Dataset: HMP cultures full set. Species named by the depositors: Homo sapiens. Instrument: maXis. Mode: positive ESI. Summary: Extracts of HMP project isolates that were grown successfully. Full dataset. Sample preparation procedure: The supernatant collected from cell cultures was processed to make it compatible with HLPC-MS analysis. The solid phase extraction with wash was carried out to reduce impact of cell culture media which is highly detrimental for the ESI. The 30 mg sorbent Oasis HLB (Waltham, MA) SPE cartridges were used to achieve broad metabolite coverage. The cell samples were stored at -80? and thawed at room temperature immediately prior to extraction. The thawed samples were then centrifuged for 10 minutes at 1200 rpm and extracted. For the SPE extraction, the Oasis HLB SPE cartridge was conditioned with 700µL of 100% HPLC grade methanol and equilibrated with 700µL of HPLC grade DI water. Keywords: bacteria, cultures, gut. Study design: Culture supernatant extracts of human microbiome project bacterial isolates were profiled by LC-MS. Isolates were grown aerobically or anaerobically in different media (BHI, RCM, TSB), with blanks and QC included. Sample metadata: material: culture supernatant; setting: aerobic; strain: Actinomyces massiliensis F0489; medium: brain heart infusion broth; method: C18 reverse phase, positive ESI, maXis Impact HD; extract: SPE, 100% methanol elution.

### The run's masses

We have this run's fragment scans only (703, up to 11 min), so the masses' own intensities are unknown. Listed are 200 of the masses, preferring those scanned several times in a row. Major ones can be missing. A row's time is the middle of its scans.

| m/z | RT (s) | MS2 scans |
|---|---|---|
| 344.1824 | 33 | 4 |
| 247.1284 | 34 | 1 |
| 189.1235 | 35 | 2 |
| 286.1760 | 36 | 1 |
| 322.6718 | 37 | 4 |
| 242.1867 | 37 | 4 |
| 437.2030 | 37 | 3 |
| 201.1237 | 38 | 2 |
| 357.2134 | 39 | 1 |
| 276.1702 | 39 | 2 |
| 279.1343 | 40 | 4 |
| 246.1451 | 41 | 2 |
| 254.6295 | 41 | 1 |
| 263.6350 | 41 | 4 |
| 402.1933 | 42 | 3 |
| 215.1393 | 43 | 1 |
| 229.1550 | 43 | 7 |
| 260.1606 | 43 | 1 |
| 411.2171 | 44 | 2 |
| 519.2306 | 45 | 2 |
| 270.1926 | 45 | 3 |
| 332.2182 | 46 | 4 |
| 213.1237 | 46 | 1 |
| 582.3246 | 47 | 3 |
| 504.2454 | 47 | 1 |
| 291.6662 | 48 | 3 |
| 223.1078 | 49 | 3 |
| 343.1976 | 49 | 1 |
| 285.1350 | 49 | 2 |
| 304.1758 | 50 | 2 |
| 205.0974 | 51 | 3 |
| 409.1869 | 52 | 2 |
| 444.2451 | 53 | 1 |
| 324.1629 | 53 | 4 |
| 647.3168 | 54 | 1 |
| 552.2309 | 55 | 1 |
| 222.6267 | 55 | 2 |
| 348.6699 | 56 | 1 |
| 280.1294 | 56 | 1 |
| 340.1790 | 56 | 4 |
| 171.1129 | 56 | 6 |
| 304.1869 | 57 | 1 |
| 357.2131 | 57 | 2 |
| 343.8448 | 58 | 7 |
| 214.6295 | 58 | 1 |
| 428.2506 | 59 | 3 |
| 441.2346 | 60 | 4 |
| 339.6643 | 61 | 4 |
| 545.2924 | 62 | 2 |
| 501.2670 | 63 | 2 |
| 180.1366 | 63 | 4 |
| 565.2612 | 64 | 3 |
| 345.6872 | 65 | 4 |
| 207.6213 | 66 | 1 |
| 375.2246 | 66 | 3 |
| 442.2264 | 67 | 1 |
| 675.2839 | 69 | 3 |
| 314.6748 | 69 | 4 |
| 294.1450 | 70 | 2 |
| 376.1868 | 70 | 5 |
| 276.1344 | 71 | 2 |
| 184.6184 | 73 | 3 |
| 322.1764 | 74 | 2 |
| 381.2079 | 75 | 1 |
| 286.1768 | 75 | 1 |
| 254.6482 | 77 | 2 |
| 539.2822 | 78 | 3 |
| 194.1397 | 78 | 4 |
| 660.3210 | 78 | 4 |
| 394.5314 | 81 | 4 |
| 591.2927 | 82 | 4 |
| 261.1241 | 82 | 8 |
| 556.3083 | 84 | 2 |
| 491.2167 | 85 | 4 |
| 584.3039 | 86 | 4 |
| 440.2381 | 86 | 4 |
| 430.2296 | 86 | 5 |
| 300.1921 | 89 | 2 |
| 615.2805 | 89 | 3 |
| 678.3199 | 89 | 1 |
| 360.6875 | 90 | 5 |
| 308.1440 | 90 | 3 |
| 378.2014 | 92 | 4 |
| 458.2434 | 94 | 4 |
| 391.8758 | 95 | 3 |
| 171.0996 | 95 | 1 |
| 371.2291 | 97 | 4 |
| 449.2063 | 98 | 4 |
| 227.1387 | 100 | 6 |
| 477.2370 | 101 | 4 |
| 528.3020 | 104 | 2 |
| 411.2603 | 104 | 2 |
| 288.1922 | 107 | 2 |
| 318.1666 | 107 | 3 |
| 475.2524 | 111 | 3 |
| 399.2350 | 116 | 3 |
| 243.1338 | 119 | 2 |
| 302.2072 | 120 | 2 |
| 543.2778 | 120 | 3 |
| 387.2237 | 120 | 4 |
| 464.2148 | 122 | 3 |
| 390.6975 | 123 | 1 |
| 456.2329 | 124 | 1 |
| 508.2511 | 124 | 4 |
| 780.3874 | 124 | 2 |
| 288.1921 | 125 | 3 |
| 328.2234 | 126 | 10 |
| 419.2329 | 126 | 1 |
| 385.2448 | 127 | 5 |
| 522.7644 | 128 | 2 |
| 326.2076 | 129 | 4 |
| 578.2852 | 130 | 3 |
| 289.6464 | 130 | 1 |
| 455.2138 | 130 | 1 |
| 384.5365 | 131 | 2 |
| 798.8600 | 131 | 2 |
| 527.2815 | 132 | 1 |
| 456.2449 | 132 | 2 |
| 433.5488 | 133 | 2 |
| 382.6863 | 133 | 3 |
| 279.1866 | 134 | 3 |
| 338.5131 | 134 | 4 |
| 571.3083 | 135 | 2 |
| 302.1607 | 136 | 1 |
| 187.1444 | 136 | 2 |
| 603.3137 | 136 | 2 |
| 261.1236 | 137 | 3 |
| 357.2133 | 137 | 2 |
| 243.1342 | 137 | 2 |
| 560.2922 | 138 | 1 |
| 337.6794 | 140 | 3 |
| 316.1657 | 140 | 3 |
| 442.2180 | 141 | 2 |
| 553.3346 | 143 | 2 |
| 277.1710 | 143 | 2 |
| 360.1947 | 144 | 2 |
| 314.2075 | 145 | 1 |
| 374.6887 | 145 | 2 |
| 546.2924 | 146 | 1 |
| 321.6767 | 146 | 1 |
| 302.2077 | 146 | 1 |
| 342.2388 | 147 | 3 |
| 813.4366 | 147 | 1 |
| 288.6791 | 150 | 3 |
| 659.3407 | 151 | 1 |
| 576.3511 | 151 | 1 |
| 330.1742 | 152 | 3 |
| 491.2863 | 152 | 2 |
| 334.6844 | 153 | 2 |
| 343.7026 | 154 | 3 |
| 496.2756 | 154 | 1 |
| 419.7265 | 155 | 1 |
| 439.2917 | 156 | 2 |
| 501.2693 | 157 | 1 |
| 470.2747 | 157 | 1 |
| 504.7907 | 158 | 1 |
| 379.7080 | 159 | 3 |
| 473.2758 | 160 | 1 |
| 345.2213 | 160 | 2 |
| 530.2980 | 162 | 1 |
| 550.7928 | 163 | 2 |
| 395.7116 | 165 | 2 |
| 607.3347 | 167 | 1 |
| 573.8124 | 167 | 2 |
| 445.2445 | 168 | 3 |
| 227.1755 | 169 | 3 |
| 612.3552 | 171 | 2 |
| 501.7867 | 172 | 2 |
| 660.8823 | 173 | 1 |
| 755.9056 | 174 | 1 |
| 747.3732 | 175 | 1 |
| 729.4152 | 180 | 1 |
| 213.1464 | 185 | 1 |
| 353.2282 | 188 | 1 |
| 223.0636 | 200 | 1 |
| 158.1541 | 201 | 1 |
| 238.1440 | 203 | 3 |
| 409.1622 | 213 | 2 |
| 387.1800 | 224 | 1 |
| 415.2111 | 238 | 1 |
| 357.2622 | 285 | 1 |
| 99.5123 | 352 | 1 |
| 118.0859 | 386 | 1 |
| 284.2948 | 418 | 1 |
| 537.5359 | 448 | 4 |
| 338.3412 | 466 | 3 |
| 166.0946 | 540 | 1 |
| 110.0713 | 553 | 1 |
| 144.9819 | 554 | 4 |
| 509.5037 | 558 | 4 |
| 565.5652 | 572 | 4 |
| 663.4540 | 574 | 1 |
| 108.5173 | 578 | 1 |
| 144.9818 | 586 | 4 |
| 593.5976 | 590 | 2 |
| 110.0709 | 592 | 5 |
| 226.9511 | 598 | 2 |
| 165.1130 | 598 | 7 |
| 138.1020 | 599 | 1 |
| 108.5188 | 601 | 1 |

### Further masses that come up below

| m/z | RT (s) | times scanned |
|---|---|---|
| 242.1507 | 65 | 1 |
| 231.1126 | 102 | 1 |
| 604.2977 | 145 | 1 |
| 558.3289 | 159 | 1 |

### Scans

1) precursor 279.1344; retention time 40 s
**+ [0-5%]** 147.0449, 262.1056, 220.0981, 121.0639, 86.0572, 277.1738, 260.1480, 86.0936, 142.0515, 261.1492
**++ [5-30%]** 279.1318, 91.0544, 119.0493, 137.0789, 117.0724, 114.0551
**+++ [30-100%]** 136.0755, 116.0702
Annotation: Putatively tyrosyl-proline (C14H18N2O4, [M+H]+): C(c1ccc(O)cc1)C(N)C(=O)N1CCCC1C(=O)O.
Peak assignments:
  91.0544 = C7H7+ benzyl/tropylium
  114.0551 = C5H8NO2+ from *N1CCCC1C(=O)O
  116.0702 = C5H10NO2+ from *N1CCCC1C(=O)O
  119.0493 = C8H7O+
  121.0639 = C8H9O+
  136.0755 = C8H10NO+ tyrosine immonium
  262.1056 = C14H16NO4+ loss of NH3
  279.1318 = C14H19N2O4+ (precursor)

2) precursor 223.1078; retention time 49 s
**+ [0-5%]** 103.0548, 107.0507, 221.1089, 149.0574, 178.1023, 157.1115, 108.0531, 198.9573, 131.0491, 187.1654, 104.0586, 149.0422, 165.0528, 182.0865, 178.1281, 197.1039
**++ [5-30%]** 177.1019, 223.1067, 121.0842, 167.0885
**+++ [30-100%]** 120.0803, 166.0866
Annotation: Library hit: Glycyl-L-phenylalanine; C11H14N2O3; [M+H]+; c1(CC(NC(=O)CN)C(=O)O)ccccc1.
Peak assignments:
  103.0548 = C8H7+
  120.0803 = C8H10N+ phenylalanine immonium
  131.0491 = C9H7O+ loss of C2H8N2O2
  166.0866 = C9H12NO2+ from *NC(Cc1ccccc1)C(=O)O
  177.1019 = C10H13N2O+ loss of CH2O2
  223.1067 = C11H15N2O3+ (precursor)

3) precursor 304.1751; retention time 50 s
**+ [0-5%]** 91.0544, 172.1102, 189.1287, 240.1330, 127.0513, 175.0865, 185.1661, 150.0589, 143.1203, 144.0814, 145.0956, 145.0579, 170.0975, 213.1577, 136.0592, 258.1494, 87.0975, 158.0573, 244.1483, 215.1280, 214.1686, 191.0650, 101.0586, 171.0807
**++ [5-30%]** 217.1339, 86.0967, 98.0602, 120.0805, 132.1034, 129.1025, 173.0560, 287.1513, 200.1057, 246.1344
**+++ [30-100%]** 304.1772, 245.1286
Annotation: Likely N=C(N)NCCCC1NC(=O)C(Cc2ccccc2)NC1=O or a close isomer (C15H21N5O2, [M+H]+). Class: Carboxylic acids and derivatives.
Peak assignments:
  86.0967 = C5H12N+
  91.0544 = C7H7+
  98.0602 = C5H8NO+
  120.0805 = C8H10N+
  129.1025 = C6H13N2O+
  144.0814 = C10H10N+
  175.0865 = C10H11N2O+
  200.1057 = C13H14NO+
  217.1339 = C13H17N2O+ loss of C2H5N3O
  245.1286 = C14H17N2O2+ loss of CH5N3
  287.1513 = C15H19N4O2+ loss of NH3
  304.1772 = C15H22N5O2+ (precursor)

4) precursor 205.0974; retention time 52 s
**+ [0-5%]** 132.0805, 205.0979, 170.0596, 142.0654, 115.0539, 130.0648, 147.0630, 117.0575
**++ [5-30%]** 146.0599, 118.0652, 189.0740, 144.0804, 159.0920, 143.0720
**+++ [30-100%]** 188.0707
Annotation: Putatively Tryptophan (C11H12N2O2, [M+H]+): NC(Cc1c[nH]c2ccccc12)C(=O)O Could also be O=C(O)CNCc1c[nH]c2ccccc12.
Peak assignments:
  115.0539 = C9H7+ loss of C2H6N2O2
  118.0652 = C8H8N+ loss of C3H5NO2
  130.0648 = C9H8N+ loss of C2H5NO2
  132.0805 = C9H10N+ loss of C2H3NO2
  142.0654 = C10H8N+ loss of CH5NO2
  144.0804 = C10H10N+ loss of CH3NO2
  146.0599 = C9H8NO+ loss of C2H5NO
  159.0920 = C10H11N2+ loss of CH2O2
  170.0596 = C11H8NO+ loss of H2O + NH3
  188.0707 = C11H10NO2+ loss of NH3
  205.0979 = C11H13N2O2+ (precursor)

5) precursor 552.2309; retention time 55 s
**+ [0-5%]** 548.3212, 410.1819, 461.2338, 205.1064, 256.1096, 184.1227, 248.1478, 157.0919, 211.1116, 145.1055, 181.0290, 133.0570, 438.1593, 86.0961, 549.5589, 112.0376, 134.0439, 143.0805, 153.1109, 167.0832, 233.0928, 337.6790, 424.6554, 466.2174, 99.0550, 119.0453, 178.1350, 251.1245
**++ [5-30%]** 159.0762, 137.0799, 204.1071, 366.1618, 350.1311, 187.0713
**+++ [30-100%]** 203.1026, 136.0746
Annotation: Tentatively CC(NC(=O)C(N)CC(=O)O)C(=O)NC(Cc1ccc(O)cc1)C(=O)N1CCCC1C(=O)NC(CO)C(=O)O or a related isomer (C24H33N5O10, [M+H]+). Class: Polypeptides.
Peak assignments:
  136.0746 = C8H10NO+
  159.0762 = C6H11N2O3+
  187.0713 = C7H11N2O4+
  203.1026 = C8H15N2O4+
  366.1618 = C12H24N5O8+

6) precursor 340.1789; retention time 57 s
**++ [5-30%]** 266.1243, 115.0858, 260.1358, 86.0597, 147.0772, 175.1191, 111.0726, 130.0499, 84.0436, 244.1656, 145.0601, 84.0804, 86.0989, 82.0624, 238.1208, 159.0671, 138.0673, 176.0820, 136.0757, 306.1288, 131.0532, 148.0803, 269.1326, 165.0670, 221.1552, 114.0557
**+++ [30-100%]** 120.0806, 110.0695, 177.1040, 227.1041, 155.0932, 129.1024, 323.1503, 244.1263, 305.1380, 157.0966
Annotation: Tentatively Alogliptin, Cn1c(=O)cc(N2CCCC(N)C2)n(Cc2ccccc2C#N)c1=O or a related isomer (C18H21N5O2, [M+H]+). This scan alone may not settle the call.
Possible structures for C18H21N5O2 [M+H]+ (probability):
  Alogliptin, Cn1c(=O)cc(N2CCCC(N)C2)n(Cc2ccccc2C#N)c1=O 36%
  something else 64%
Peak assignments:
  84.0436 = C4H6NO+
  84.0804 = C5H10N+
  86.0597 = C4H8NO+
  114.0557 = C5H8NO2+
  115.0858 = C5H11N2O+
  120.0806 = C8H10N+
  129.1024 = C6H13N2O+
  136.0757 = C8H10NO+
  138.0673 = C8H10O2+•
  155.0932 = C6H11N4O+
  157.0966 = C7H13N2O2+
  175.1191 = C6H15N4O2+
  176.0820 = C9H10N3O+
  227.1041 = C13H13N3O+•
  238.1208 = C16H16NO+
  305.1380 = C18H17N4O+ loss of H2O + NH3
  323.1503 = C18H19N4O2+ loss of NH3

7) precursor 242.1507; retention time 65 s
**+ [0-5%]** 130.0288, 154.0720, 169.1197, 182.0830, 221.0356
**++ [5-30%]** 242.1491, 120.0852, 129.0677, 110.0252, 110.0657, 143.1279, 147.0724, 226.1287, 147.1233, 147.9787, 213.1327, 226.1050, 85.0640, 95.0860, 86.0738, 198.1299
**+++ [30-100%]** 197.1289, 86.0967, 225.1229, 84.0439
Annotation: Tentatively CC(C)CC1NC(=O)C(CCC(N)=O)NC1=O or a related isomer (C11H19N3O3, [M+H]+). Class: Carboxylic acids and derivatives.
Peak assignments:
  84.0439 = C4H6NO+
  85.0640 = C5H9O+
  86.0967 = C5H12N+
  95.0860 = C7H11+
  197.1289 = C10H17N2O2+ loss of CH3NO
  225.1229 = C11H17N2O3+ loss of NH3
  242.1491 = C11H20N3O3+ (precursor)

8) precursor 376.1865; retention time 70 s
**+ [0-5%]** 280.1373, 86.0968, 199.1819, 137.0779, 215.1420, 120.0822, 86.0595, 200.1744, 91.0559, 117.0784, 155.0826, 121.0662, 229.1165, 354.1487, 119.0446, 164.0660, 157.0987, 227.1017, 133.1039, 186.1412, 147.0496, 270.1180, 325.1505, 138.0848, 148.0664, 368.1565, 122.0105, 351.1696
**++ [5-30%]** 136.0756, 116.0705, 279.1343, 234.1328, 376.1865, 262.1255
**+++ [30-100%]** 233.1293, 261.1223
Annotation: Likely Pro-Tyr-Pro, O=C(NC(Cc1ccc(O)cc1)C(=O)N1CCCC1C(=O)O)C1CCCN1 or a close isomer (C19H25N3O5, [M+H]+).
Peak assignments:
  116.0705 = C5H10NO2+
  136.0756 = C8H10NO+
  233.1293 = C13H17N2O2+
  261.1223 = C14H17N2O3+
  279.1343 = C14H19N2O4+ loss of C5H7NO
  376.1865 = C19H26N3O5+ (precursor)

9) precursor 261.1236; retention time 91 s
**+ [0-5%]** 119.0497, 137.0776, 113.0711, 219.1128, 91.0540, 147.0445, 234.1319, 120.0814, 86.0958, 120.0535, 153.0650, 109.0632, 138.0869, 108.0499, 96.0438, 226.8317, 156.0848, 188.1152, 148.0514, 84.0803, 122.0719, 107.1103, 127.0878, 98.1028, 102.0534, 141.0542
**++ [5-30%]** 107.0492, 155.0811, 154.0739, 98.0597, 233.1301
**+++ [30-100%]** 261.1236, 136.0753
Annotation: Level 3: C14H16N2O3 | [M+H]+ | cyclo(tyrosyl-prolyl) or isomer | O=C1C(Cc2ccc(O)cc2)N=C(O)C2CCCN12. (Carboxylic acids and derivatives).
Peak assignments:
  91.0540 = C7H7+
  98.0597 = C5H8NO+
  107.0492 = C7H7O+
  113.0711 = C5H9N2O+
  119.0497 = C8H7O+
  136.0753 = C8H10NO+
  147.0445 = C9H7O2+
  153.0650 = C7H9N2O2+
  154.0739 = C7H10N2O2+•
  155.0811 = C7H11N2O2+
  261.1236 = C14H17N2O3+ (precursor)

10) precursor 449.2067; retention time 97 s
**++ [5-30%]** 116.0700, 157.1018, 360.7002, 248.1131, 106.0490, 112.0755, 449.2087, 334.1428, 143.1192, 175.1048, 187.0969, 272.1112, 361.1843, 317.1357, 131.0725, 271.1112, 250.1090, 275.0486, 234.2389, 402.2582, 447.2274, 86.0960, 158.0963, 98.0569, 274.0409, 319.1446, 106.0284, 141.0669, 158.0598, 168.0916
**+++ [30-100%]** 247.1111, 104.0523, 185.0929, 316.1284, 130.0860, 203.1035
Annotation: Likely CSCCC(NC(=O)C(NC(=O)C(N)C(C)O)C(C)O)C(=O)N1CCCC1C(=O)O or a close isomer (C18H32N4O7S, [M+H]+). Class: Carboxylic acids and derivatives.
Peak assignments:
  86.0960 = C5H12N+
  104.0523 = C4H10NS+
  106.0284 = C6H4NO+
  106.0490 = C3H8NO3+
  112.0755 = C6H10NO+
  116.0700 = C5H10NO2+
  130.0860 = C6H12NO2+
  157.1018 = C12H13+
  158.0598 = C10H8NO+
  158.0963 = C11H12N+
  185.0929 = C8H13N2O3+
  203.1035 = C8H15N2O4+
  247.1111 = C10H19N2O3S+
  250.1090 = C10H20NO4S+
  271.1112 = C12H19N2O3S+
  316.1284 = C16H18N3O4+
  334.1428 = C13H24N3O5S+
  361.1843 = C18H25N4O4+
  449.2087 = C18H33N4O7S+ (precursor)

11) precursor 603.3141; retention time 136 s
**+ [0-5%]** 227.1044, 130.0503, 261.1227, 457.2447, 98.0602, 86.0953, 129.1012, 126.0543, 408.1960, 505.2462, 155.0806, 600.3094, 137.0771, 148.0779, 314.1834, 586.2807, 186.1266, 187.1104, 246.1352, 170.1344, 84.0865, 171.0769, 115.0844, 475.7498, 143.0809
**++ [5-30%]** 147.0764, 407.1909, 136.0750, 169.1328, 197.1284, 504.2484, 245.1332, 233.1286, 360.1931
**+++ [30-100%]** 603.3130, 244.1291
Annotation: Likely CC(C)C(N)C(=O)N1CCCC1C(=O)NC(Cc1ccc(O)cc1)C(=O)N1CCCC1C(=O)NC(CCC(N)=O)C(=O)O or a close isomer (C29H42N6O8, [M+H]+).
Peak assignments:
  98.0602 = C5H8NO+
  130.0503 = C5H8NO3+
  136.0750 = C8H10NO+
  147.0764 = C5H11N2O3+
  169.1328 = C9H17N2O+
  197.1284 = C10H17N2O2+
  233.1286 = C13H17N2O2+
  244.1291 = C10H18N3O4+
  261.1227 = C14H17N2O3+
  407.1909 = C19H27N4O6+
  457.2447 = C24H33N4O5+
  603.3130 = C29H43N6O8+ (precursor)

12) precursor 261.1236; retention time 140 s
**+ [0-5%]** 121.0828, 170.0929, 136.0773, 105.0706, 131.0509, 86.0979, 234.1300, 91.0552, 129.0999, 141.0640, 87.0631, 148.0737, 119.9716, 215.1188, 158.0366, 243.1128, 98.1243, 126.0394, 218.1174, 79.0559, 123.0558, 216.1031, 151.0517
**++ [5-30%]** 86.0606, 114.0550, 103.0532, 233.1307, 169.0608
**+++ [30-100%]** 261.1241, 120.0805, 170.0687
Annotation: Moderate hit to cyclo(Phe-4-Hyp), O=C1NC(Cc2ccccc2)C(=O)N2CC(O)CC12; C14H16N2O3 as [M+H]+. The formula is firmer than the structure.
Peak assignments:
  103.0532 = C8H7+
  114.0550 = C5H8NO2+
  120.0805 = C8H10N+
  170.0687 = C7H10N2O3+•
  215.1188 = C13H15N2O+ loss of CH2O2
  261.1241 = C14H17N2O3+ (precursor)

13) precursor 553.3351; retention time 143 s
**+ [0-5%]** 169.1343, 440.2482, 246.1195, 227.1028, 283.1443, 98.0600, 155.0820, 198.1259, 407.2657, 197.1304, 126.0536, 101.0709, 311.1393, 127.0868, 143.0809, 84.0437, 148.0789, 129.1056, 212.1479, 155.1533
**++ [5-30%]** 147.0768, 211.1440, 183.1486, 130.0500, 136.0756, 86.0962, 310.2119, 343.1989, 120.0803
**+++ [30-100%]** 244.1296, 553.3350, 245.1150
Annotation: Tentatively CC(C)CC(N)C(=O)N1CCCC1C(=O)NC(C(=O)N1CCCC1C(=O)NC(CCC(N)=O)C(=O)O)C(C)C or a related isomer (C26H44N6O7, [M+H]+).
Peak assignments:
  86.0962 = C5H12N+
  120.0803 = C8H10N+
  130.0500 = C5H8NO3+
  136.0756 = C8H10NO+
  147.0768 = C5H11N2O3+
  169.1343 = C9H17N2O+
  183.1486 = C10H19N2O+
  211.1440 = C11H19N2O2+
  310.2119 = C16H28N3O3+
  440.2482 = C20H34N5O6+
  553.3350 = C26H45N6O7+ (precursor)

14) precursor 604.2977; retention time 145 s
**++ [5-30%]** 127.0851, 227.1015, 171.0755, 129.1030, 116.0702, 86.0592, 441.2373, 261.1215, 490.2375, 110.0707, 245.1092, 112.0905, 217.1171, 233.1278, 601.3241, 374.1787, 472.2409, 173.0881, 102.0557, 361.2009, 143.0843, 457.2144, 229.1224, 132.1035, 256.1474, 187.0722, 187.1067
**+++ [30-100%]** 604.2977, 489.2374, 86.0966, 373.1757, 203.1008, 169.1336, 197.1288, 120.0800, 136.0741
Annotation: Tentatively beta-casochemotide-1, CC(C)C(NC(=O)C1CCCN1C(=O)C(N)Cc1ccc(O)cc1)C(=O)NC(CCC(=O)O)C(=O)N1CCCC1C(=O)O or a related isomer (C29H41N5O9, [M+H]+). Class: Polypeptides.
Peak assignments:
  86.0592 = C4H8NO+
  86.0966 = C5H12N+
  102.0557 = C4H8NO2+
  110.0707 = C5H8N3+
  116.0702 = C5H10NO2+
  120.0800 = C8H10N+
  129.1030 = C6H13N2O+
  143.0843 = C11H11+
  169.1336 = C9H17N2O+
  171.0755 = C7H11N2O3+
  187.0722 = C7H11N2O4+
  187.1067 = C8H15N2O3+
  197.1288 = C10H17N2O2+
  217.1171 = C9H17N2O4+
  227.1015 = C10H15N2O4+
  229.1224 = C15H17O2+
  233.1278 = C13H17N2O2+
  245.1092 = C5H17N4O7+
  261.1215 = C14H17N2O3+
  373.1757 = C20H25N2O5+
  441.2373 = C25H33N2O5+
  457.2144 = C21H33N2O9+
  490.2375 = C24H34N4O7+•
  604.2977 = C29H42N5O9+ (precursor)

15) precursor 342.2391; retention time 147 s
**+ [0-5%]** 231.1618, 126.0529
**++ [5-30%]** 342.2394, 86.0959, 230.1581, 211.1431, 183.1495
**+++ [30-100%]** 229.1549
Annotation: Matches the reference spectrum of diprotin A. Formula C17H31N3O4, ion [M+H]+, structure CCC(C)C(N)C(=O)N1CCCC1C(=O)NC(C(=O)O)C(C)CC. Isomers are not excluded. Compound class: Carboxylic acids and derivatives.
Peak assignments:
  86.0959 = C5H12N+
  183.1495 = C10H19N2O+
  211.1431 = C11H19N2O2+
  229.1549 = C11H21N2O3+
  342.2394 = C17H32N3O4+ (precursor)

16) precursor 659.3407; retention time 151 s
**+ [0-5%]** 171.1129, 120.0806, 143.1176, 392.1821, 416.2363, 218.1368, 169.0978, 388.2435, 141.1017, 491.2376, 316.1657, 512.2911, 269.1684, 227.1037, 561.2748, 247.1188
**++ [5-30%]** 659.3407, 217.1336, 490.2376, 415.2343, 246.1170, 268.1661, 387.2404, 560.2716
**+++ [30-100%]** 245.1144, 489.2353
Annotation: Likely CC(NC(=O)C(N)C(C)C)C(=O)N1CCCC1C(=O)NC(Cc1ccccc1)C(=O)N1CCCC1C(=O)NC(CCC(=O)O)C(=O)O or a close isomer (C32H46N6O9, [M+H]+). Class: Carboxylic acids and derivatives.
Peak assignments:
  120.0806 = C8H10N+
  171.1129 = C8H15N2O2+
  217.1336 = C13H17N2O+
  245.1144 = C11H13N6O+
  560.2716 = C27H38N5O8+ loss of C5H9NO

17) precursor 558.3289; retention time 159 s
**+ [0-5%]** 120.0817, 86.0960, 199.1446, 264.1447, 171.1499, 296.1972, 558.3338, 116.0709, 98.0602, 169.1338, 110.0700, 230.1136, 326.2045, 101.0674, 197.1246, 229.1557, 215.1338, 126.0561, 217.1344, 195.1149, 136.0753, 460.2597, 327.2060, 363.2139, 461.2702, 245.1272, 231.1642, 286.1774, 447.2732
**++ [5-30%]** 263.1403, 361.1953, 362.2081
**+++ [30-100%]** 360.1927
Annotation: Likely CC(C)C(N)C(=O)NC(C(=O)N1CCCC1C(=O)N1CCCC1C(=O)NC(Cc1ccccc1)C(=O)O)C(C)C or a close isomer (C29H43N5O6, [M+H]+).
Peak assignments:
  360.1927 = C19H26N3O4+

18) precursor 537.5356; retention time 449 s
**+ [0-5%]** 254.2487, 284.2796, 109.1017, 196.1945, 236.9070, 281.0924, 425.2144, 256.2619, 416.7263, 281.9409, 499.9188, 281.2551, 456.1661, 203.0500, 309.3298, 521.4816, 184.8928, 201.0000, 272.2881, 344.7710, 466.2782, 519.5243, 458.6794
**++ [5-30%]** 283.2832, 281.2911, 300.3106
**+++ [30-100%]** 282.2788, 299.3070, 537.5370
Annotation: Tentatively N-[2-(hexadecanoylamino)ethyl]hexadecanamide, CCCCCCCCCCCCCCCC(=O)NCCNC(=O)CCCCCCCCCCCCCCC or a related isomer (C34H68N2O2, [M+H]+). Class: Fatty Acyls.
Peak assignments:
  282.2788 = C18H36NO+
  299.3070 = C18H39N2O+
  537.5370 = C34H69N2O2+ (precursor)

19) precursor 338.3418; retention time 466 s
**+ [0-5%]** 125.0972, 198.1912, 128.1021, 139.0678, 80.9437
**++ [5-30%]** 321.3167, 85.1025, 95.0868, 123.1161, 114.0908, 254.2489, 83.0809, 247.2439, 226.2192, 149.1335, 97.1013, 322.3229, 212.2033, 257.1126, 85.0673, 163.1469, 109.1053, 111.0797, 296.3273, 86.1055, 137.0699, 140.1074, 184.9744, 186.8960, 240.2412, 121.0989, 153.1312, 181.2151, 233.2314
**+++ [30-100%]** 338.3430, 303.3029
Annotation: Likely the lipid FA 22:1 amide (C22H43NO, [M+H]+).

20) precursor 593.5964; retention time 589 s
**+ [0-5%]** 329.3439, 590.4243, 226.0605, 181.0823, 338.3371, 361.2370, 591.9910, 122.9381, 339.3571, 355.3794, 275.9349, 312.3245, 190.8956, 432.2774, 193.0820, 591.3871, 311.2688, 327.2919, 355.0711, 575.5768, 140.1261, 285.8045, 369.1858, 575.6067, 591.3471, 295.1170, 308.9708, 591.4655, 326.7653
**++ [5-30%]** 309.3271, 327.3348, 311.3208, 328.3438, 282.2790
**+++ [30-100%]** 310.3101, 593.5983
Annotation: Likely CCCCCCCCCCCCCCCCCC(=O)NCCNC(=O)CCCCCCCCCCCCCCCCC or a close isomer (C38H76N2O2, [M+H]+). Class: Fatty Acyls.
Peak assignments:
  282.2790 = C18H36NO+
  309.3271 = C20H41N2+
  310.3101 = C20H40NO+
  327.3348 = C20H43N2O+
  593.5983 = C38H77N2O2+ (precursor)

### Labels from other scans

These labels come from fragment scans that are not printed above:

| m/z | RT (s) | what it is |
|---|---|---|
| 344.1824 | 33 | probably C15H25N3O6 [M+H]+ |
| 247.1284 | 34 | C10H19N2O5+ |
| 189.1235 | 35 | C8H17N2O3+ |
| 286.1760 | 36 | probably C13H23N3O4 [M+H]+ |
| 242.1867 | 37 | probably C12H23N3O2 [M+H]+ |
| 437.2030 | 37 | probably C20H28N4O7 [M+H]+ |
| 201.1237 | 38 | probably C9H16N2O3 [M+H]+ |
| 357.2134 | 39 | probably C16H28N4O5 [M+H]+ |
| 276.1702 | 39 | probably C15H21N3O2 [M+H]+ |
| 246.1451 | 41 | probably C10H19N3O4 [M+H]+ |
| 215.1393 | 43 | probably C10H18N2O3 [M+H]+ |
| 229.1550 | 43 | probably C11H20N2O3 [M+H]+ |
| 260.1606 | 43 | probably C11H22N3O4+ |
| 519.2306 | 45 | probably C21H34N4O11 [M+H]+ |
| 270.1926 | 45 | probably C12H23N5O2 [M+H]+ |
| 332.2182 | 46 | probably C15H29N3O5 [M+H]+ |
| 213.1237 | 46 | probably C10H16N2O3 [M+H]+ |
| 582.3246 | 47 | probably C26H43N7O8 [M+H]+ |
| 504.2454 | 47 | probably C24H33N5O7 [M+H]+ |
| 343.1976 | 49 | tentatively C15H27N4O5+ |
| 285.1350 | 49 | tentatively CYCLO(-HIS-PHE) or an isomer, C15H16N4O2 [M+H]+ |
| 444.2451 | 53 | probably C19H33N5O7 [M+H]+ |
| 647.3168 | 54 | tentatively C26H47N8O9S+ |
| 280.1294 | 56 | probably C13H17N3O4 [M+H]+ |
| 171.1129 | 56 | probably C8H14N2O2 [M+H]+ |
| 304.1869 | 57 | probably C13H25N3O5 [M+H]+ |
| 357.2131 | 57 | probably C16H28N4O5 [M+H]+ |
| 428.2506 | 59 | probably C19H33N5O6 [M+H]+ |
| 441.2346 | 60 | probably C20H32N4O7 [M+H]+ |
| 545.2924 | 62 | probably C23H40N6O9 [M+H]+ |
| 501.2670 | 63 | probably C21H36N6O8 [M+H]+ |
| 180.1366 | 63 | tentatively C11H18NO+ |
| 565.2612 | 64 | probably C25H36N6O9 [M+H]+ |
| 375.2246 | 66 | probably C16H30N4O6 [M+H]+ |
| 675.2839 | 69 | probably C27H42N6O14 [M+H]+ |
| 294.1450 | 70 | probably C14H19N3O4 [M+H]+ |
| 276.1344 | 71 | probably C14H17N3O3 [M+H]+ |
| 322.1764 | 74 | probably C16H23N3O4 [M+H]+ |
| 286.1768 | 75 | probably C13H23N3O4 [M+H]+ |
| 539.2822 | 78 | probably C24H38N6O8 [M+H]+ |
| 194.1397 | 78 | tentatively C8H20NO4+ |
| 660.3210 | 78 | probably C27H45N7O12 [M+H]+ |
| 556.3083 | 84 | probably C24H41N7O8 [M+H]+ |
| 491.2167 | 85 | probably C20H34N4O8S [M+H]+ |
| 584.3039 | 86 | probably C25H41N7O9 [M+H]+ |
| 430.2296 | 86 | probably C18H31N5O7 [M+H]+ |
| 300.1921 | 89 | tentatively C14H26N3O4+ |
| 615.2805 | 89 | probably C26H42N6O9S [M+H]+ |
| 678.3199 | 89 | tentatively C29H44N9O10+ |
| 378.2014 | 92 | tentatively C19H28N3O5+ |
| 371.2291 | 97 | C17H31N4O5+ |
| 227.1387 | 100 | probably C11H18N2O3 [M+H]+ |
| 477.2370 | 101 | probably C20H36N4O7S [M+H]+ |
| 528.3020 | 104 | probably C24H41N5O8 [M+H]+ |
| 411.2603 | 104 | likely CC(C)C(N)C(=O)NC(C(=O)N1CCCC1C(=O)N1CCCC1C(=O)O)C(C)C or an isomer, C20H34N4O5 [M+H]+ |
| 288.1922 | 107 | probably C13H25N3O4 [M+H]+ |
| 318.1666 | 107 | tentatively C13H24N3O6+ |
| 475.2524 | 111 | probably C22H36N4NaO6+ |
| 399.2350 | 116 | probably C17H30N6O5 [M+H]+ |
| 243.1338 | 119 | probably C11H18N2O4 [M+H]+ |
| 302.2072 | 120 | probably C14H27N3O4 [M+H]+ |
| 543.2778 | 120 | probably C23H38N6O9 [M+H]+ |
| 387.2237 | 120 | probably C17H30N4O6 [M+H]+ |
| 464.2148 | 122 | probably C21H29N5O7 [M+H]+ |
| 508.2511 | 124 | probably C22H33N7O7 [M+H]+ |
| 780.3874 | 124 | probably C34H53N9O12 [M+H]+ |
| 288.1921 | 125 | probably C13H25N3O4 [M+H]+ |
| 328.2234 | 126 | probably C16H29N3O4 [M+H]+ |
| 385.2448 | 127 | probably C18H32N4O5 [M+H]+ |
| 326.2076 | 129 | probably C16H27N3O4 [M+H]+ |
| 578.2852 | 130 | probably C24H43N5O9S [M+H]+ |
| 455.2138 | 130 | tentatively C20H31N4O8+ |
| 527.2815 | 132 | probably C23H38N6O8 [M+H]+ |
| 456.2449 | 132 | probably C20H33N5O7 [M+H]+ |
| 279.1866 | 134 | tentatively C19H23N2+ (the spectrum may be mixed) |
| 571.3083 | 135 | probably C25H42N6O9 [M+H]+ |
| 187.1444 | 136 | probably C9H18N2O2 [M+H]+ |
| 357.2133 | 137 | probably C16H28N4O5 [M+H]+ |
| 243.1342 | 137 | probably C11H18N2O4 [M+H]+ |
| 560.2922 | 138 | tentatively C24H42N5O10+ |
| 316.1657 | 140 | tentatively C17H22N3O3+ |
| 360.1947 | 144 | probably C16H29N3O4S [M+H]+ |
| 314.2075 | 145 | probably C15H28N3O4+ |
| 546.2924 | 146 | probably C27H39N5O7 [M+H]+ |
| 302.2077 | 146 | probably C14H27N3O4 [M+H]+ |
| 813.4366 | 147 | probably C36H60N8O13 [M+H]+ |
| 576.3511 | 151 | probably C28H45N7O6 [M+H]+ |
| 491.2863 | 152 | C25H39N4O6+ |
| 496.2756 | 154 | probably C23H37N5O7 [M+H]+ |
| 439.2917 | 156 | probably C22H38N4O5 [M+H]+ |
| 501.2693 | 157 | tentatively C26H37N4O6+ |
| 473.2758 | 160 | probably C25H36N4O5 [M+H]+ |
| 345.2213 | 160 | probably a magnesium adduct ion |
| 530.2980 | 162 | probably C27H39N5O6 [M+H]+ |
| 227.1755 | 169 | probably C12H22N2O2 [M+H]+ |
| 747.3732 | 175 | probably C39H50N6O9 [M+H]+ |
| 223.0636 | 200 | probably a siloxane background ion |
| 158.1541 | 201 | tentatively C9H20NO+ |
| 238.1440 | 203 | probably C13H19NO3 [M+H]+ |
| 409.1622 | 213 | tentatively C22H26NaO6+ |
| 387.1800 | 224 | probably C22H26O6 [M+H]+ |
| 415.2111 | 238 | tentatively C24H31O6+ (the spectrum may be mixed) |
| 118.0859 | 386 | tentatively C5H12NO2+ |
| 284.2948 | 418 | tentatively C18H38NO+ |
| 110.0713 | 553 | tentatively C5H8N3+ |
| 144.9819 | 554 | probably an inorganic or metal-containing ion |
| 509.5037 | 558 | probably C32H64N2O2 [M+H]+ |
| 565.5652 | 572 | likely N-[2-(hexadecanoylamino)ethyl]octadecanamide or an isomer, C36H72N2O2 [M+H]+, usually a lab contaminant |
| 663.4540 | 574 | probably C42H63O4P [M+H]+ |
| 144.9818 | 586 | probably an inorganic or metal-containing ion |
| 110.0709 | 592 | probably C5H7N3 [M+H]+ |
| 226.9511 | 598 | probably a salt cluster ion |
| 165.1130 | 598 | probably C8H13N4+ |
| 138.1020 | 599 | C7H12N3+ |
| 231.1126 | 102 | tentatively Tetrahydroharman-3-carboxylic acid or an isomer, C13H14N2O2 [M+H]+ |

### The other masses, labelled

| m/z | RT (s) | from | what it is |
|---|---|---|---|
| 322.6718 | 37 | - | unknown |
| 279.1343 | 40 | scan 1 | putatively tyrosyl-proline, C14H18N2O4 [M+H]+ |
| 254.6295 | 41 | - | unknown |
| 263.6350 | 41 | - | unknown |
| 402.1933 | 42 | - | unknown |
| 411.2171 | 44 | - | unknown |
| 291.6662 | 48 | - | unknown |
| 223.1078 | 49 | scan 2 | putatively Glycyl-L-phenylalanine, C11H14N2O3 [M+H]+ |
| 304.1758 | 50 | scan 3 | likely N=C(N)NCCCC1NC(=O)C(Cc2ccccc2)NC1=O or an isomer, C15H21N5O2 [M+H]+ |
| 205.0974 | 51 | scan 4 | putatively Tryptophan or an isomer, C11H12N2O2 [M+H]+ |
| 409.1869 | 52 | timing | probably [2M+H]+ of the molecule that gives 205.0974 (putatively Tryptophan or an isomer) |
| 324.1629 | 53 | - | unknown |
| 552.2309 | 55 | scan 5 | tentatively CC(NC(=O)C(N)CC(=O)O)C(=O)NC(Cc1ccc(O)cc1)C(=O)N1CCCC1C(=O)NC(CO)C(=O)O or an isomer, C24H33N5O10 [M+H]+ |
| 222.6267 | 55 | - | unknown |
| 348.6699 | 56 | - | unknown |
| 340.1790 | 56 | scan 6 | tentatively Alogliptin or an isomer, C18H21N5O2 [M+H]+ |
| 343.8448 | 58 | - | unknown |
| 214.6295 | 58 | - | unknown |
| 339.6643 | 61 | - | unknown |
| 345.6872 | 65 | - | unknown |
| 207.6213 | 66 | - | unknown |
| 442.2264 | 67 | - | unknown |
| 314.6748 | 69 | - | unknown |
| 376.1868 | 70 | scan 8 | likely Pro-Tyr-Pro or an isomer, C19H25N3O5 [M+H]+ |
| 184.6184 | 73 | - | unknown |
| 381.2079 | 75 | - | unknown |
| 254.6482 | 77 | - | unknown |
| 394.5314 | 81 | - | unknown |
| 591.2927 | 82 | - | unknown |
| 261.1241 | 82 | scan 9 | tentatively cyclo(tyrosyl-prolyl) or an isomer, C14H16N2O3 [M+H]+ |
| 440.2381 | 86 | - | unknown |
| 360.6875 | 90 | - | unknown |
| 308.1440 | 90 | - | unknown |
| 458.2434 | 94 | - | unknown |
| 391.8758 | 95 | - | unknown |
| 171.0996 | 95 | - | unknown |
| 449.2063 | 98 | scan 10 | likely CSCCC(NC(=O)C(NC(=O)C(N)C(C)O)C(C)O)C(=O)N1CCCC1C(=O)O or an isomer, C18H32N4O7S [M+H]+ |
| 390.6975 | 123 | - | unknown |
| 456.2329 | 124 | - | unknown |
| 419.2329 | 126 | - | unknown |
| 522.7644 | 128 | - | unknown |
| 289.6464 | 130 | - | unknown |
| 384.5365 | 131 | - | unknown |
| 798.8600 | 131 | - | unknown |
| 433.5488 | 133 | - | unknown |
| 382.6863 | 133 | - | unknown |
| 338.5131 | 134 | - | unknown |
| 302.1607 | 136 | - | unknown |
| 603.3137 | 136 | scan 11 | likely CC(C)C(N)C(=O)N1CCCC1C(=O)NC(Cc1ccc(O)cc1)C(=O)N1CCCC1C(=O)NC(CCC(N)=O)C(=O)O or an isomer, C29H42N6O8 [M+H]+ |
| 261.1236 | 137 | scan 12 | tentatively cyclo(Phe-4-Hyp) or an isomer, C14H16N2O3 [M+H]+ |
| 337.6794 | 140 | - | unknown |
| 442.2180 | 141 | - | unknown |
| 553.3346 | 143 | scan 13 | tentatively CC(C)CC(N)C(=O)N1CCCC1C(=O)NC(C(=O)N1CCCC1C(=O)NC(CCC(N)=O)C(=O)O)C(C)C or an isomer, C26H44N6O7 [M+H]+ |
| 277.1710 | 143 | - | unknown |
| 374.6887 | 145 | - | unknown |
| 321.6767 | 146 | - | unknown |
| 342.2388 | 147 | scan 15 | putatively diprotin A or an isomer, C17H31N3O4 [M+H]+ |
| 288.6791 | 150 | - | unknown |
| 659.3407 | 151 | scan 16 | likely CC(NC(=O)C(N)C(C)C)C(=O)N1CCCC1C(=O)NC(Cc1ccccc1)C(=O)N1CCCC1C(=O)NC(CCC(=O)O)C(=O)O or an isomer, C32H46N6O9 [M+H]+ |
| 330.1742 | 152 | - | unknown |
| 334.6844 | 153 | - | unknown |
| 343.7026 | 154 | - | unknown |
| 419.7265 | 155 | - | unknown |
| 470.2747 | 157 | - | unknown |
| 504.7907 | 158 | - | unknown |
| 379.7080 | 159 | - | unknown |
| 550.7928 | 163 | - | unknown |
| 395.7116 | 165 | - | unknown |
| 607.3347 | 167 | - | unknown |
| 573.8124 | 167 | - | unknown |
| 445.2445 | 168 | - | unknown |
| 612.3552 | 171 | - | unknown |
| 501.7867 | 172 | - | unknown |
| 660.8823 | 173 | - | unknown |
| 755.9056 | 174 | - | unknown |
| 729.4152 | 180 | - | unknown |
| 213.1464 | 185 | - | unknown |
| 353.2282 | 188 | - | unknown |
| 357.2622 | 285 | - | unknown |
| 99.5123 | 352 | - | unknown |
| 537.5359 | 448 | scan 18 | tentatively N-[2-(hexadecanoylamino)ethyl]hexadecanamide or an isomer, C34H68N2O2 [M+H]+, usually a lab contaminant |
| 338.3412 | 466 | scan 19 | likely FA 22:1 amide, C22H43NO [M+H]+, usually a lab contaminant |
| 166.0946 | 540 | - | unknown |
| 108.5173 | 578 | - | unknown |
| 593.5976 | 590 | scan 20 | likely CCCCCCCCCCCCCCCCCC(=O)NCCNC(=O)CCCCCCCCCCCCCCCCC or an isomer, C38H76N2O2 [M+H]+, usually a lab contaminant |
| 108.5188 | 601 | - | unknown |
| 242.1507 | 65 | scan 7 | tentatively CC(C)CC1NC(=O)C(CCC(N)=O)NC1=O or an isomer, C11H19N3O3 [M+H]+ |
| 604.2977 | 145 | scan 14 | tentatively beta-casochemotide-1 or an isomer, C29H41N5O9 [M+H]+ |
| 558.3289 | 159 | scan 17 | likely CC(C)C(N)C(=O)NC(C(=O)N1CCCC1C(=O)N1CCCC1C(=O)NC(Cc1ccccc1)C(=O)O)C(C)C or an isomer, C29H43N5O6 [M+H]+ |

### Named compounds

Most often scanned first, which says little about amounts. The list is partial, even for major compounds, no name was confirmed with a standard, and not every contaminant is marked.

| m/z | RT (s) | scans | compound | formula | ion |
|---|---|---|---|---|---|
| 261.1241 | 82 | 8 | tentatively cyclo(tyrosyl-prolyl) or an isomer | C14H16N2O3 | [M+H]+ |
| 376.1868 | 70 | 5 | likely Pro-Tyr-Pro or an isomer | C19H25N3O5 | [M+H]+ |
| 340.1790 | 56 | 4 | tentatively Alogliptin or an isomer | C18H21N5O2 | [M+H]+ |
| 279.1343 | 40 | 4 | putatively tyrosyl-proline | C14H18N2O4 | [M+H]+ |
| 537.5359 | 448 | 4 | tentatively N-[2-(hexadecanoylamino)ethyl]hexadecanamide or an isomer, usually a lab contaminant | C34H68N2O2 | [M+H]+ |
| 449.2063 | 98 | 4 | likely CSCCC(NC(=O)C(NC(=O)C(N)C(C)O)C(C)O)C(=O)N1CCCC1C(=O)O or an isomer | C18H32N4O7S | [M+H]+ |
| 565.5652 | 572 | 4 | likely N-[2-(hexadecanoylamino)ethyl]octadecanamide or an isomer, usually a lab contaminant | C36H72N2O2 | [M+H]+ |
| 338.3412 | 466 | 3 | likely FA 22:1 amide, usually a lab contaminant | C22H43NO | [M+H]+ |
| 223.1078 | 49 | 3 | putatively Glycyl-L-phenylalanine | C11H14N2O3 | [M+H]+ |
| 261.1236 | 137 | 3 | tentatively cyclo(Phe-4-Hyp) or an isomer | C14H16N2O3 | [M+H]+ |
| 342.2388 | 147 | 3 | putatively diprotin A or an isomer | C17H31N3O4 | [M+H]+ |
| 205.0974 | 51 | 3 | putatively Tryptophan or an isomer | C11H12N2O2 | [M+H]+ |
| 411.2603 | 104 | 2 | likely CC(C)C(N)C(=O)NC(C(=O)N1CCCC1C(=O)N1CCCC1C(=O)O)C(C)C or an isomer | C20H34N4O5 | [M+H]+ |
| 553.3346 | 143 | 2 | tentatively CC(C)CC(N)C(=O)N1CCCC1C(=O)NC(C(=O)N1CCCC1C(=O)NC(CCC(N)=O)C(=O)O)C(C)C or an isomer | C26H44N6O7 | [M+H]+ |
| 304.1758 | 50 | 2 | likely N=C(N)NCCCC1NC(=O)C(Cc2ccccc2)NC1=O or an isomer | C15H21N5O2 | [M+H]+ |
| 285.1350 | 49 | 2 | tentatively CYCLO(-HIS-PHE) or an isomer | C15H16N4O2 | [M+H]+ |
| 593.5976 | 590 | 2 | likely CCCCCCCCCCCCCCCCCC(=O)NCCNC(=O)CCCCCCCCCCCCCCCCC or an isomer, usually a lab contaminant | C38H76N2O2 | [M+H]+ |
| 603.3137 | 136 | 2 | likely CC(C)C(N)C(=O)N1CCCC1C(=O)NC(Cc1ccc(O)cc1)C(=O)N1CCCC1C(=O)NC(CCC(N)=O)C(=O)O or an isomer | C29H42N6O8 | [M+H]+ |
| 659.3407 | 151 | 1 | likely CC(NC(=O)C(N)C(C)C)C(=O)N1CCCC1C(=O)NC(Cc1ccccc1)C(=O)N1CCCC1C(=O)NC(CCC(=O)O)C(=O)O or an isomer | C32H46N6O9 | [M+H]+ |
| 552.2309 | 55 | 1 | tentatively CC(NC(=O)C(N)CC(=O)O)C(=O)NC(Cc1ccc(O)cc1)C(=O)N1CCCC1C(=O)NC(CO)C(=O)O or an isomer | C24H33N5O10 | [M+H]+ |
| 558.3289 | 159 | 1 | likely CC(C)C(N)C(=O)NC(C(=O)N1CCCC1C(=O)N1CCCC1C(=O)NC(Cc1ccccc1)C(=O)O)C(C)C or an isomer | C29H43N5O6 | [M+H]+ |
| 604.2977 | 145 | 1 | tentatively beta-casochemotide-1 or an isomer | C29H41N5O9 | [M+H]+ |
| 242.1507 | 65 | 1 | tentatively CC(C)CC1NC(=O)C(CCC(N)=O)NC1=O or an isomer | C11H19N3O3 | [M+H]+ |
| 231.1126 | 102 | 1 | tentatively Tetrahydroharman-3-carboxylic acid or an isomer | C13H14N2O2 | [M+H]+ |